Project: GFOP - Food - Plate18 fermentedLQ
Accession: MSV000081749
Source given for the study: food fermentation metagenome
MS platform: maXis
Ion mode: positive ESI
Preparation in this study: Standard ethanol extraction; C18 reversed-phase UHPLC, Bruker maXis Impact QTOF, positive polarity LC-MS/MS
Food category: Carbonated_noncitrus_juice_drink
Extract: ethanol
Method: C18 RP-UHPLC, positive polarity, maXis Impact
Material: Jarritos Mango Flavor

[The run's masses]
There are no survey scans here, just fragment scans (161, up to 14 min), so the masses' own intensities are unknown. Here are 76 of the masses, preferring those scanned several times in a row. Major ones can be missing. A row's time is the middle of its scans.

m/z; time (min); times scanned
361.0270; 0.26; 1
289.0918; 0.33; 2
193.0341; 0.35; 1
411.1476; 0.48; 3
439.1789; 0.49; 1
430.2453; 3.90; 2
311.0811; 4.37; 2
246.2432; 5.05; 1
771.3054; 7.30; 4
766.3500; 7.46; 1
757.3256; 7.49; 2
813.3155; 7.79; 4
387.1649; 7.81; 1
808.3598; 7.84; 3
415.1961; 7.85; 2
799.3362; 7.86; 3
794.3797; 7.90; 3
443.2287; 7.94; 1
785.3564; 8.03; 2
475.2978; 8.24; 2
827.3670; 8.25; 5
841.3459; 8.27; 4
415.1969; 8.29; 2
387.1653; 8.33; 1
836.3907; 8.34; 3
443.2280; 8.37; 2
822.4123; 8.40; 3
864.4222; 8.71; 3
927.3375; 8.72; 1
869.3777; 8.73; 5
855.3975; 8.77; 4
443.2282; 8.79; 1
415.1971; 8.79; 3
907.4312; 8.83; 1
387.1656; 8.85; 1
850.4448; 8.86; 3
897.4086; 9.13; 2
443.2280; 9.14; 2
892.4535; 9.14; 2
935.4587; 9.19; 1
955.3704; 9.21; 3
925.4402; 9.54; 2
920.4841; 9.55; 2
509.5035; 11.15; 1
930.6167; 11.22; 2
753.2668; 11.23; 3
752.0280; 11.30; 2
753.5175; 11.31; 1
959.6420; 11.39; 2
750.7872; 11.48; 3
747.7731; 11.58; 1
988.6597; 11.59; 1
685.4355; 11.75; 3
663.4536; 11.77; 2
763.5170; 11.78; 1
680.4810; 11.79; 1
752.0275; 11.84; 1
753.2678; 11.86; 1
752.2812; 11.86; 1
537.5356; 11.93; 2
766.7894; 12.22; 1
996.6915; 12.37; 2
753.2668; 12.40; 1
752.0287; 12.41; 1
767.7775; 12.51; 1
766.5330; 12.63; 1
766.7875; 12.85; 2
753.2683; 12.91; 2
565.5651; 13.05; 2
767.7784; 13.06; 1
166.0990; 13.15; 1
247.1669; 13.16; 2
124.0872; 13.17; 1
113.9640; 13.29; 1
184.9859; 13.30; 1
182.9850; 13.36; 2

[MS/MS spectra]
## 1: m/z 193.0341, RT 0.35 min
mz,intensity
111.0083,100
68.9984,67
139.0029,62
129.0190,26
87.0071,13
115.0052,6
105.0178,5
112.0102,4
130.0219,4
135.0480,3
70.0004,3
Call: Citric acid, C6H8O7, [M+H]+, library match (level 2). SMILES O=C(O)C(O)(CC(=O)O)CC(=O)O. Compound class: Carboxylic acids and derivatives.
Peak assignments:
87.0071 C3H3O3+ loss of C3H6O4
111.0083 C5H3O3+
129.0190 C5H5O4+ loss of CH2O2 + H2O

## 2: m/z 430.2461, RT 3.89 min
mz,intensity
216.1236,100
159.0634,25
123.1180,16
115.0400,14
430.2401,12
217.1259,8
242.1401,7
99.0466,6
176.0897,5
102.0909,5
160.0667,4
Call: [M+H]+ of C21H35NO8, probably COC(=O)CCC(=O)OCCN1C(C)(C)CC(OC(=O)CCC(=O)OC)CC1(C)C. Likely class: Carboxylic acids and derivatives.
Peak assignments:
102.0909 C5H12NO+
115.0400 C5H7O3+
216.1236 C10H18NO4+
242.1401 C12H20NO4+ loss of C9H16O4
430.2401 precursor
Ranked candidates for C21H35NO8 [M+H]+:
COC(=O)CCC(=O)OCCN1C(C)(C)CC(OC(=O)CCC(=O)OC)CC1(C)C (0.78)
not listed (0.22)

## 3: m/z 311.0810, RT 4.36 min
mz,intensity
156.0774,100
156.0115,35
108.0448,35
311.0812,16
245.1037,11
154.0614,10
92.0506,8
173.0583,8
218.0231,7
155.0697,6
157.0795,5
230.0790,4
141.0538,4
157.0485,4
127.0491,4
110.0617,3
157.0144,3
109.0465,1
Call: [M+H]+ of C12H14N4O4S, probably Sulfadimethoxine, COc1cc(NS(=O)(=O)c2ccc(N)cc2)nc(OC)n1. Likely class: Benzene and substituted derivatives.
Peak assignments:
108.0448 C6H6NO+
154.0614 C6H8N3O2+ loss of C6H7NO2S
155.0697 C8H11O3+ loss of C4H4N4OS
156.0115 C6H6NO2S+ loss of C6H9N3O2
156.0774 C6H10N3O2+ loss of C6H5NO2S
218.0231 C6H8N3O4S+ loss of C6H7N
245.1037 C12H13N4O2+ loss of H2O2S
311.0812 precursor
Ranked candidates for C12H14N4O4S [M+H]+:
Sulfadimethoxine, COc1cc(NS(=O)(=O)c2ccc(N)cc2)nc(OC)n1 (0.79)
sulphamoprine, COc1cc(OC)nc(NS(=O)(=O)c2ccc(N)cc2)n1 (0.09)
Sulfadoxine, COc1ncnc(NS(=O)(=O)c2ccc(N)cc2)c1OC (0.05)
not listed (0.07)

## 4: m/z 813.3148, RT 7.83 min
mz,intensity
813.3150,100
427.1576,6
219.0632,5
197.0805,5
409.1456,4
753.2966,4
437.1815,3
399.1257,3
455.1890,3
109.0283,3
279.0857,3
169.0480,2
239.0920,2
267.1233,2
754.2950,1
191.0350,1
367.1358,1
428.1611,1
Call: Ion C36H54NaO19+, likely [M+Na]+ of C36H54O19; structure open. Likely class: Organooxygen compounds.
Peak assignments:
109.0283 C6H5O2+
169.0480 C6H10NaO4+
191.0350 C10H7O4+
197.0805 C10H13O4+
219.0632 C10H12NaO4+
239.0920 C12H15O5+
267.1233 C14H19O5+
367.1358 C16H24NaO8+
399.1257 C16H24NaO10+
437.1815 C22H29O9+
813.3150 precursor

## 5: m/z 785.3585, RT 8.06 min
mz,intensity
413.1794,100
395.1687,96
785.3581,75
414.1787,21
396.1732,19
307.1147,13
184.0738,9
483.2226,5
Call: Ion C36H58NaO17+, likely [M+Na]+ of C36H58O17; structure open.
Peak assignments:
307.1147 C14H20NaO6+
785.3581 precursor
Ranked candidates for C36H58O17 [M+Na]+:
CC(C)C(=O)OCC1(OC2OC(CO)C(OC(=O)C(C)C)C(OC(=O)C(C)C)C2OC(=O)C(C)C)OC(CO)C(OC(=O)C(C)C)C1OC(=O)C(C)C (0.27)
CCCC(=O)OCC1(OC2OC(CO)C(OC(=O)CCC)C(OC(=O)CCC)C2OC(=O)CCC)OC(CO)C(OC(=O)CCC)C1OC(=O)CCC (0.12)
CC(C)C(=O)OCC1OC(OC2(COC(=O)C(C)C)OC(COC(=O)C(C)C)C(O)C2OC(=O)C(C)C)C(OC(=O)C(C)C)C(OC(=O)C(C)C)C1O (in silico) (0.03)
not listed (0.58)

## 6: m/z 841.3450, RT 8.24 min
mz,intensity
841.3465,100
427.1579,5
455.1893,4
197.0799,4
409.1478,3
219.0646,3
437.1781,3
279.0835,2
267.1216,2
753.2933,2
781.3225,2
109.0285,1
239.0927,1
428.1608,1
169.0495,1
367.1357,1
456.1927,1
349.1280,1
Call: Ion C38H58NaO19+, likely [M+Na]+ of C38H58O19; structure open. Likely class: Organooxygen compounds.
Peak assignments:
109.0285 C6H5O2+
169.0495 C8H9O4+
197.0799 C10H13O4+
219.0646 C12H11O4+
239.0927 C12H15O5+
279.0835 C12H16NaO6+
367.1357 C16H24NaO8+
781.3225 C36H54NaO17+ loss of C2H4O2
841.3465 precursor

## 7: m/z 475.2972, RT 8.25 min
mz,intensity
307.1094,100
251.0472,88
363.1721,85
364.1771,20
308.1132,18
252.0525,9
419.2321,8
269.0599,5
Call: Ion C28H44O4P+, likely [M+H]+ of C28H43O4P; structure open. Likely class: Organic phosphoric acids and derivatives.
Peak assignments:
251.0472 C12H12O4P+
307.1094 C16H20O4P+ loss of C12H24
363.1721 C20H28O4P+ loss of C8H16
419.2321 C24H36O4P+ loss of C4H8

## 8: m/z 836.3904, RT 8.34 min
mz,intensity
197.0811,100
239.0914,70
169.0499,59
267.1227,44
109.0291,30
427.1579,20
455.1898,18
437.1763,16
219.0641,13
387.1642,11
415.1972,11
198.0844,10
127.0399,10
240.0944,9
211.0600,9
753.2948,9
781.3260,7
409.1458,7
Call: Comes out with scan 6, and the two masses fit one molecule, C38H58O19, as [M+Na]+ there and [M+NH4]+ here. [M+NH4]+ of C38H58O19; a weak lead is CC(=O)OCC1(OC2OC(COC(=O)C(C)C)C(OC(=O)C(C)C)C(OC(=O)C(C)C)C2OC(=O)C(C)C)OC(COC(=O)C(C)C)C(OC(C)=O)C1OC(C)=O or something close to it. Likely class: Organooxygen compounds.
Peak assignments:
109.0291 C6H5O2+
127.0399 C6H7O3+
169.0499 C8H9O4+
197.0811 C10H13O4+
211.0600 C10H11O5+
219.0641 C12H11O4+
239.0914 C12H15O5+
267.1227 C14H19O5+
387.1642 C18H27O9+
415.1972 C20H31O9+
427.1579 C20H27O10+
437.1763 C29H25O4+
455.1898 C22H31O10+

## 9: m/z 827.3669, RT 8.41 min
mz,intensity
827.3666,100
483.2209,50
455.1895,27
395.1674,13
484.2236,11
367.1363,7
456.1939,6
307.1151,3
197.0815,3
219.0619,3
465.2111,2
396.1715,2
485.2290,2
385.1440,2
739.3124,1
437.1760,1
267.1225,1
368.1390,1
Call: Ion C38H60NaO18+, likely [M+Na]+ of C38H60O18; structure open. Likely class: Organooxygen compounds.
Peak assignments:
197.0815 C10H13O4+
219.0619 C10H12NaO4+
307.1151 C14H20NaO6+
827.3666 precursor
Ranked candidates for C38H60O18 [M+Na]+:
CCCC(=O)OCC1OC(COC(=O)CCC)(OC2OC(CO)C(OC(=O)CCC)C(OC(=O)CCC)C2OC(=O)CCC)C(OC(C)=O)C1OC(=O)CCC (0.12)
CC(=O)OCC1OC(OC2(CO)OC(COC(=O)C(C)C)C(OC(=O)C(C)C)C2OC(=O)C(C)C)C(OC(=O)C(C)C)C(OC(=O)C(C)C)C1OC(=O)C(C)C (in silico) (0.03)
not listed (0.85)

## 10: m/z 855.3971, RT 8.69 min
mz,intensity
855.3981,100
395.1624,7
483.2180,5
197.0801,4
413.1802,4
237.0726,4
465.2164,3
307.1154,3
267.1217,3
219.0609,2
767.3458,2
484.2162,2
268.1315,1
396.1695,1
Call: Ion C40H64NaO18+, likely [M+Na]+ of C40H64O18; structure open. Likely class: Organooxygen compounds.
Peak assignments:
197.0801 C10H13O4+
237.0726 C10H14NaO5+
268.1315 C14H20O5+•
307.1154 C14H20NaO6+
483.2180 C22H36NaO10+
855.3981 precursor
Ranked candidates for C40H64O18 [M+Na]+:
CC(C)C(=O)OCC1OC(COC(=O)C(C)C)(OC2OC(CO)C(OC(=O)C(C)C)C(OC(=O)C(C)C)C2OC(=O)C(C)C)C(OC(=O)C(C)C)C1OC(=O)C(C)C (0.18)
CC(C)C(=O)OCC1OC(OC2(COC(=O)C(C)C)OC(COC(=O)C(C)C)C(OC(=O)C(C)C)C2OC(=O)C(C)C)C(OC(=O)C(C)C)C(O)C1OC(=O)C(C)C (0.11)
CC(C)C(=O)OCC1OC(OCC2OC(O)C(OC(=O)C(C)C)C(OC(=O)C(C)C)C2OC(=O)C(C)C)C(OC(=O)C(C)C)C(OC(=O)C(C)C)C1OC(=O)C(C)C (0.04)
not listed (0.67)

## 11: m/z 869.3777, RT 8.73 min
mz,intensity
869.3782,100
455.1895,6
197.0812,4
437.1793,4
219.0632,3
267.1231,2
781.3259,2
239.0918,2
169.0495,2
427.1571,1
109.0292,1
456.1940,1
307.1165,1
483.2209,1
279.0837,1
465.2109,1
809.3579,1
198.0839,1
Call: Ion C40H62NaO19+, likely [M+Na]+ of C40H62O19; structure open.
Peak assignments:
109.0292 C6H5O2+
169.0495 C8H9O4+
197.0812 C10H13O4+
219.0632 C10H12NaO4+
239.0918 C12H15O5+
267.1231 C14H19O5+
279.0837 C12H16NaO6+
869.3782 precursor
Ranked candidates for C40H62O19 [M+Na]+:
Sucrose acetate isobutyrate, CC(=O)OCC1OC(OC2(COC(C)=O)OC(COC(=O)C(C)C)C(OC(=O)C(C)C)C2OC(=O)C(C)C)C(OC(=O)C(C)C)C(OC(=O)C(C)C)C1OC(=O)C(C)C (0.24)
CC(=O)OCC1OC(OC2(COC(=O)C(C)C)OC(COC(C)=O)C(OC(=O)C(C)C)C2OC(=O)C(C)C)C(OC(=O)C(C)C)C(OC(=O)C(C)C)C1OC(=O)C(C)C (0.20)
CC(=O)OCC1(OC2OC(COC(=O)C(C)C)C(OC(=O)C(C)C)C(OC(=O)C(C)C)C2OC(C)=O)OC(COC(=O)C(C)C)C(OC(=O)C(C)C)C1OC(=O)C(C)C (0.08)
CCCC(=O)OCC1(OC2OC(COC(C)=O)C(OC(=O)CCC)C(OC(=O)CCC)C2OC(=O)CCC)OC(COC(C)=O)C(OC(=O)CCC)C1OC(=O)CCC (0.03)
not listed (0.45)

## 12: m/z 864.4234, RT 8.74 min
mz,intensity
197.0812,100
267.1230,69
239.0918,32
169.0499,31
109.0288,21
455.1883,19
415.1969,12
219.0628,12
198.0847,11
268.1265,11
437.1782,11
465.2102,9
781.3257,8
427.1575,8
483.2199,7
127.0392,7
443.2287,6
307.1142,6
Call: Appears at about the same time as scan 11, and together they fit one molecule, C40H62O19, as [M+Na]+ there and [M+NH4]+ here. So this ion is probably C40H66NO19+.
Peak assignments:
109.0288 C6H5O2+
127.0392 C6H7O3+
169.0499 C8H9O4+
197.0812 C10H13O4+
239.0918 C12H15O5+
267.1230 C14H19O5+
415.1969 C20H31O9+
443.2287 C22H35O9+
465.2102 C24H33O9+
483.2199 C24H35O10+
Ranked candidates for C40H62O19 [M+NH4]+:
Sucrose acetate isobutyrate, CC(=O)OCC1OC(OC2(COC(C)=O)OC(COC(=O)C(C)C)C(OC(=O)C(C)C)C2OC(=O)C(C)C)C(OC(=O)C(C)C)C(OC(=O)C(C)C)C1OC(=O)C(C)C (0.19)
CC(=O)OCC1OC(OC2(COC(=O)C(C)C)OC(COC(C)=O)C(OC(=O)C(C)C)C2OC(=O)C(C)C)C(OC(=O)C(C)C)C(OC(=O)C(C)C)C1OC(=O)C(C)C (0.11)
CC(=O)OCC1(OC2OC(COC(=O)C(C)C)C(OC(=O)C(C)C)C(OC(=O)C(C)C)C2OC(=O)C(C)C)OC(COC(=O)C(C)C)C(OC(=O)C(C)C)C1OC(C)=O (0.06)
CC(=O)OCC1(OC2OC(COC(=O)C(C)C)C(OC(=O)C(C)C)C(OC(=O)C(C)C)C2OC(C)=O)OC(COC(=O)C(C)C)C(OC(=O)C(C)C)C1OC(=O)C(C)C (0.06)
not listed (0.58)

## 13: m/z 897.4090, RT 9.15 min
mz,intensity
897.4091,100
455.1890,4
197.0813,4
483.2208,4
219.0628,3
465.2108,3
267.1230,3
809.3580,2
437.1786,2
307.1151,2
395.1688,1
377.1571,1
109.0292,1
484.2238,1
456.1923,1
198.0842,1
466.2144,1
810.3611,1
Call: Ion C42H66NaO19+, likely [M+Na]+ of C42H66O19; structure open. Likely class: Organooxygen compounds.
Peak assignments:
109.0292 C6H5O2+
197.0813 C10H13O4+
219.0628 C10H12NaO4+
267.1230 C14H19O5+
307.1151 C14H20NaO6+
897.4091 precursor
Ranked candidates for C42H66O19 [M+Na]+:
CC(=O)OC1C(OC(=O)C(C)C)C(COC(=O)C(C)C)OC1(COC(=O)C(C)C)OC1OC(COC(=O)C(C)C)C(OC(=O)C(C)C)C(OC(=O)C(C)C)C1OC(=O)C(C)C (0.10)
CC(=O)OCC1OC(OC2OC(COC(=O)C(C)C)C(OC(=O)C(C)C)C(OC(=O)C(C)C)C2OC(=O)C(C)C)C(OC(=O)C(C)C)C(OC(=O)C(C)C)C1OC(=O)C(C)C (0.09)
CC(=O)OC1C(COC(=O)C(C)C)OC(OC2OC(COC(=O)C(C)C)C(OC(=O)C(C)C)C(OC(=O)C(C)C)C2OC(=O)C(C)C)C(OC(=O)C(C)C)C1OC(=O)C(C)C (0.08)
not listed (0.73)

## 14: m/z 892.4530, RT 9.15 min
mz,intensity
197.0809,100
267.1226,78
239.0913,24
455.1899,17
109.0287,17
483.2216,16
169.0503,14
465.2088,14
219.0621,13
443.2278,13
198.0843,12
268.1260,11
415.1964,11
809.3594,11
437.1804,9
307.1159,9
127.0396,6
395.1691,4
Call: Appears at about the same time as scan 13, and the two masses fit one molecule, C42H66O19, as [M+Na]+ there and [M+NH4]+ here. The ion is then C42H70NO19+.
Peak assignments:
109.0287 C6H5O2+
127.0396 C6H7O3+
169.0503 C8H9O4+
197.0809 C10H13O4+
239.0913 C12H15O5+
267.1226 C14H19O5+
307.1159 C16H19O6+
395.1691 C20H27O8+
415.1964 C20H31O9+
437.1804 C22H29O9+
443.2278 C22H35O9+
455.1899 C22H31O10+
483.2216 C24H35O10+
Ranked candidates for C42H66O19 [M+NH4]+:
CC(=O)OC1C(OC(=O)C(C)C)C(COC(=O)C(C)C)OC1(COC(=O)C(C)C)OC1OC(COC(=O)C(C)C)C(OC(=O)C(C)C)C(OC(=O)C(C)C)C1OC(=O)C(C)C (0.18)
CC(=O)OCC1OC(OC2OC(COC(=O)C(C)C)C(OC(=O)C(C)C)C(OC(=O)C(C)C)C2OC(=O)C(C)C)C(OC(=O)C(C)C)C(OC(=O)C(C)C)C1OC(=O)C(C)C (0.07)
CC(=O)OC1C(COC(=O)C(C)C)OC(OC2OC(COC(=O)C(C)C)C(OC(=O)C(C)C)C(OC(=O)C(C)C)C2OC(=O)C(C)C)C(OC(=O)C(C)C)C1OC(=O)C(C)C (0.03)
not listed (0.72)

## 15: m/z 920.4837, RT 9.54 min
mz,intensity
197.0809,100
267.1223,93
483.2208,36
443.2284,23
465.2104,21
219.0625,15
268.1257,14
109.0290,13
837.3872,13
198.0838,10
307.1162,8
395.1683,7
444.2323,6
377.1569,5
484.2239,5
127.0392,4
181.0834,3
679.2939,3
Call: Ion C44H74NO19+, likely [M+NH4]+ of C44H70O19; structure open.
Peak assignments:
109.0290 C6H5O2+
197.0809 C10H13O4+
267.1223 C14H19O5+
307.1162 C16H19O6+
395.1683 C20H27O8+
443.2284 C22H35O9+
465.2104 C24H33O9+
483.2208 C24H35O10+
Ranked candidates for C44H70O19 [M+NH4]+:
CC(C)C(=O)OCC1OC(OC2(COC(=O)C(C)C)OC(COC(=O)C(C)C)C(OC(=O)C(C)C)C2OC(=O)C(C)C)C(OC(=O)C(C)C)C(OC(=O)C(C)C)C1OC(=O)C(C)C (0.15)
CC(C)C(=O)OCC1OC(OC2C(COC(=O)C(C)C)OC(OC(=O)C(C)C)C(OC(=O)C(C)C)C2OC(=O)C(C)C)C(OC(=O)C(C)C)C(OC(=O)C(C)C)C1OC(=O)C(C)C (0.08)
CCCC(=O)OCC1OC(OC2C(COC(=O)CCC)OC(COC(=O)CCC)(OC(=O)CCC)C2OC(=O)CCC)C(OC(=O)CCC)C(OC(=O)CCC)C1OC(=O)CCC (0.08)
CC(C)C(=O)OCC1OC(OC2OC(COC(=O)C(C)C)C(OC(=O)C(C)C)C(OC(=O)C(C)C)C2OC(=O)C(C)C)C(OC(=O)C(C)C)C(OC(=O)C(C)C)C1OC(=O)C(C)C (0.07)
CCCC(=O)OCC1OC(OC2(COC(=O)CCC)OC(COC(=O)CCC)C(OC(=O)CCC)C2OC(=O)CCC)C(OC(=O)CCC)C(OC(=O)CCC)C1OC(=O)CCC (0.06)
not listed (0.56)

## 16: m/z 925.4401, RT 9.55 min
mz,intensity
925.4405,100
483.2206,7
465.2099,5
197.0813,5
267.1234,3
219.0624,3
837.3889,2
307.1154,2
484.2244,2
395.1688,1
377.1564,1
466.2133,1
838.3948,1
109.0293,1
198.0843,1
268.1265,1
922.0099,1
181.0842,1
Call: Elutes with scan 15, and the two masses fit one molecule, C44H70O19, as [M+NH4]+ there and [M+Na]+ here. So this ion is probably C44H70NaO19+.
Peak assignments:
109.0293 C6H5O2+
181.0842 C8H14NaO3+
197.0813 C10H13O4+
219.0624 C10H12NaO4+
267.1234 C14H19O5+
307.1154 C14H20NaO6+
377.1564 C18H26NaO7+
925.4405 precursor
Ranked candidates for C44H70O19 [M+Na]+:
CC(C)C(=O)OCC1OC(OC2(COC(=O)C(C)C)OC(COC(=O)C(C)C)C(OC(=O)C(C)C)C2OC(=O)C(C)C)C(OC(=O)C(C)C)C(OC(=O)C(C)C)C1OC(=O)C(C)C (0.24)
CCCC(=O)OCC1OC(OC2C(COC(=O)CCC)OC(COC(=O)CCC)(OC(=O)CCC)C2OC(=O)CCC)C(OC(=O)CCC)C(OC(=O)CCC)C1OC(=O)CCC (0.11)
CC(C)C(=O)OCC1OC(OC2C(COC(=O)C(C)C)OC(OC(=O)C(C)C)C(OC(=O)C(C)C)C2OC(=O)C(C)C)C(OC(=O)C(C)C)C(OC(=O)C(C)C)C1OC(=O)C(C)C (0.08)
CC(C)C(=O)OCC1OC(OC2OC(COC(=O)C(C)C)C(OC(=O)C(C)C)C(OC(=O)C(C)C)C2OC(=O)C(C)C)C(OC(=O)C(C)C)C(OC(=O)C(C)C)C1OC(=O)C(C)C (0.07)
CCCC(=O)OCC1OC(OC2(COC(=O)CCC)OC(COC(=O)CCC)C(OC(=O)CCC)C2OC(=O)CCC)C(OC(=O)CCC)C(OC(=O)CCC)C1OC(=O)CCC (0.07)
not listed (0.43)

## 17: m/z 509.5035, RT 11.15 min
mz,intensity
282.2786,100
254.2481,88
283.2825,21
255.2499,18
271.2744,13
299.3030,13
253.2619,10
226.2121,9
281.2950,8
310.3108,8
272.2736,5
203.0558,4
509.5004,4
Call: [M+H]+ of C32H64N2O2; a weak lead is N-[2-(tetradecanoylamino)ethyl]hexadecanamide, CCCCCCCCCCCCCCCC(=O)NCCNC(=O)CCCCCCCCCCCCC or something close to it. Likely class: Fatty Acyls.
Peak assignments:
254.2481 C16H32NO+
271.2744 C16H35N2O+
281.2950 C18H37N2+
282.2786 C18H36NO+
310.3108 C20H40NO+ loss of C12H25NO
509.5004 precursor

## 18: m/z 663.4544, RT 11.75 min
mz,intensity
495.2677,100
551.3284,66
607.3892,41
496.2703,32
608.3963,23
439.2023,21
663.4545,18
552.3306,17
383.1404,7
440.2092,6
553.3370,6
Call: Level 2: Tris(2,4-di-tert-butylphenyl)phosphate | C42H63O4P | [M+H]+ | CC(C)(C)c1ccc(OP(=O)(Oc2ccc(C(C)(C)C)cc2C(C)(C)C)Oc2ccc(C(C)(C)C)cc2C(C)(C)C)c(C(C)(C)C)c1 Isomers are not excluded. Compound class: Organic acids and derivatives / Organic phosphoric acids and derivatives.
Peak assignments:
383.1404 C22H24O4P+
439.2023 C26H32O4P+
495.2677 C30H40O4P+ loss of C12H24
551.3284 C34H48O4P+ loss of C8H16
607.3892 C38H56O4P+ loss of C4H8
608.3963 C38H57O4P+•
663.4545 precursor

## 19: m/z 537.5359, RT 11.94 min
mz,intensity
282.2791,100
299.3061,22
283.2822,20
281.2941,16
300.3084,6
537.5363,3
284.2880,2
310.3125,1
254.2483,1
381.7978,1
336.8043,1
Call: [M+H]+ of C34H68N2O2; a weak lead is N-[2-(hexadecanoylamino)ethyl]hexadecanamide, CCCCCCCCCCCCCCCC(=O)NCCNC(=O)CCCCCCCCCCCCCCC or something close to it. Likely class: Fatty Acyls.
Peak assignments:
281.2941 C18H37N2+
282.2791 C18H36NO+
299.3061 C18H39N2O+
537.5363 precursor

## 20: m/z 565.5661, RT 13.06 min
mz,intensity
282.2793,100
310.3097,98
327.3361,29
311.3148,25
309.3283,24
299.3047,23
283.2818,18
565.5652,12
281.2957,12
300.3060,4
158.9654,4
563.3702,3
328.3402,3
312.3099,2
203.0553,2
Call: [M+H]+ of C36H72N2O2; probably N-[2-(hexadecanoylamino)ethyl]octadecanamide, CCCCCCCCCCCCCCCCCC(=O)NCCNC(=O)CCCCCCCCCCCCCCC or a near isomer. Likely class: Fatty Acyls.
Peak assignments:
281.2957 C18H37N2+
282.2793 C18H36NO+
299.3047 C18H39N2O+
309.3283 C20H41N2+
310.3097 C20H40NO+
327.3361 C20H43N2O+
565.5652 precursor

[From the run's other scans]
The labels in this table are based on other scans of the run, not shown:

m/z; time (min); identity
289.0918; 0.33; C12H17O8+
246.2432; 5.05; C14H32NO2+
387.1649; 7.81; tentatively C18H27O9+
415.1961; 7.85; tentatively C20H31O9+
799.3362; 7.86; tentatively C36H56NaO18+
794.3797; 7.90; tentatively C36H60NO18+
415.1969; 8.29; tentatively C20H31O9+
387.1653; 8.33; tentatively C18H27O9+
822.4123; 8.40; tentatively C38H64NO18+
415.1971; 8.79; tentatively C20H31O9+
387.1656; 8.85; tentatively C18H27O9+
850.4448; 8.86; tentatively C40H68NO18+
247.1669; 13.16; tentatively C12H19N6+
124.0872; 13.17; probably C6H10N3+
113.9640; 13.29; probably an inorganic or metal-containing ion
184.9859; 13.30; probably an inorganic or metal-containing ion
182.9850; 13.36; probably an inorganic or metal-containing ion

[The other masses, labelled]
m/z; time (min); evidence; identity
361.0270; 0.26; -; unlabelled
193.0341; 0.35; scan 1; putatively Citric acid, C6H8O7 [M+H]+
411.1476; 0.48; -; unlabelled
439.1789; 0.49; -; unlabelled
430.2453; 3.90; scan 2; likely COC(=O)CCC(=O)OCCN1C(C)(C)CC(OC(=O)CCC(=O)OC)CC1(C)C, C21H35NO8 [M+H]+, usually a lab contaminant
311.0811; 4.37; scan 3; likely Sulfadimethoxine, C12H14N4O4S [M+H]+, often an added standard
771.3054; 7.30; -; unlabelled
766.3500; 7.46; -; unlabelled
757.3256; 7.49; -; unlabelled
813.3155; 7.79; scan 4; probably C36H54O19 [M+Na]+
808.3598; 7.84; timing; probably [M+NH4]+ of the molecule that gives 813.3155 (C36H54O19)
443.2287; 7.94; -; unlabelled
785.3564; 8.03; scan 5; probably C36H58O17 [M+Na]+
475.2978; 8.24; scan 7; probably C28H43O4P [M+H]+
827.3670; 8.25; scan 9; probably C38H60O18 [M+Na]+
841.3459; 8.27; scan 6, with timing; probably [M+Na]+ of the molecule that gives 836.3907 (C38H58O19)
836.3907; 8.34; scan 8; tentatively CC(=O)OCC1(OC2OC(COC(=O)C(C)C)C(OC(=O)C(C)C)C(OC(=O)C(C)C)C2OC(=O)C(C)C)OC(COC(=O)C(C)C)C(OC(C)=O)C1OC(C)=O or an isomer, C38H58O19 [M+NH4]+
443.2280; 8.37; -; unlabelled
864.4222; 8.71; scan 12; probably C40H62O19 [M+NH4]+
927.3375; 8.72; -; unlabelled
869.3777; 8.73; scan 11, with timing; probably [M+Na]+ of the molecule that gives 864.4222 (C40H62O19)
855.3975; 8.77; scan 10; probably C40H64O18 [M+Na]+
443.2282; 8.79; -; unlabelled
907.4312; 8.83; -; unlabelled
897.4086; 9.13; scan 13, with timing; probably [M+Na]+ of the molecule that gives 892.4535 (C42H66O19)
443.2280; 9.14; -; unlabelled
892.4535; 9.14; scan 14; probably C42H66O19 [M+NH4]+
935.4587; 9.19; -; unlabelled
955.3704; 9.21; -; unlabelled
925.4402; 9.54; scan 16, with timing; probably [M+Na]+ of the molecule that gives 920.4841 (C44H70O19)
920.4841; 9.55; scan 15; probably C44H70O19 [M+NH4]+
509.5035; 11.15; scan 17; tentatively N-[2-(tetradecanoylamino)ethyl]hexadecanamide or an isomer, C32H64N2O2 [M+H]+, usually a lab contaminant
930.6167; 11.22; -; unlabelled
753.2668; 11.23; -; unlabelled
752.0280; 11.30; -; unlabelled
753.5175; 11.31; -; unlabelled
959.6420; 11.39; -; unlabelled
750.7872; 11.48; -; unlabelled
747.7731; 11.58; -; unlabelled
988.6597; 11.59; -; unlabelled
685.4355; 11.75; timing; probably [M+Na]+ of the molecule that gives 663.4536 (putatively Tris(2,4-di-tert-butylphenyl)phosphate), usually a lab contaminant
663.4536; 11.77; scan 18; putatively Tris(2,4-di-tert-butylphenyl)phosphate, C42H63O4P [M+H]+, usually a lab contaminant
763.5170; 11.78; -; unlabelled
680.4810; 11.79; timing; probably [M+NH4]+ of the molecule that gives 663.4536 (putatively Tris(2,4-di-tert-butylphenyl)phosphate), usually a lab contaminant
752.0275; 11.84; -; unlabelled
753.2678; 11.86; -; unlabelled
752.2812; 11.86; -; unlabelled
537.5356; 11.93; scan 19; tentatively N-[2-(hexadecanoylamino)ethyl]hexadecanamide or an isomer, C34H68N2O2 [M+H]+, usually a lab contaminant
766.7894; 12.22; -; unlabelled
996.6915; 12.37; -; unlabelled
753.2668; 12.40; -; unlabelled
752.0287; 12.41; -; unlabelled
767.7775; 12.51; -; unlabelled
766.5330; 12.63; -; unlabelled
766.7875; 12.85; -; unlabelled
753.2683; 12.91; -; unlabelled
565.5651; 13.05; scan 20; likely N-[2-(hexadecanoylamino)ethyl]octadecanamide or an isomer, C36H72N2O2 [M+H]+, usually a lab contaminant
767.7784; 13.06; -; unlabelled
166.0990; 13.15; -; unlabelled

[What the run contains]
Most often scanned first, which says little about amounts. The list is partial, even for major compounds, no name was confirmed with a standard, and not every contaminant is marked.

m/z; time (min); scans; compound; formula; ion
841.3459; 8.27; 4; tentatively CC(=O)OCC1(OC2OC(COC(=O)C(C)C)C(OC(=O)C(C)C)C(OC(=O)C(C)C)C2OC(=O)C(C)C)OC(COC(=O)C(C)C)C(OC(C)=O)C1OC(C)=O or an isomer; C38H58O19; probably [M+Na]+
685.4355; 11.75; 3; putatively Tris(2,4-di-tert-butylphenyl)phosphate, usually a lab contaminant; C42H63O4P; probably [M+Na]+
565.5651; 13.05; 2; likely N-[2-(hexadecanoylamino)ethyl]octadecanamide or an isomer, usually a lab contaminant; C36H72N2O2; [M+H]+
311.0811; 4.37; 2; likely Sulfadimethoxine, often an added standard; C12H14N4O4S; [M+H]+
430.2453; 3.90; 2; likely COC(=O)CCC(=O)OCCN1C(C)(C)CC(OC(=O)CCC(=O)OC)CC1(C)C, usually a lab contaminant; C21H35NO8; [M+H]+
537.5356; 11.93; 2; tentatively N-[2-(hexadecanoylamino)ethyl]hexadecanamide or an isomer, usually a lab contaminant; C34H68N2O2; [M+H]+
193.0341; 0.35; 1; putatively Citric acid; C6H8O7; [M+H]+
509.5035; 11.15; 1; tentatively N-[2-(tetradecanoylamino)ethyl]hexadecanamide or an isomer, usually a lab contaminant; C32H64N2O2; [M+H]+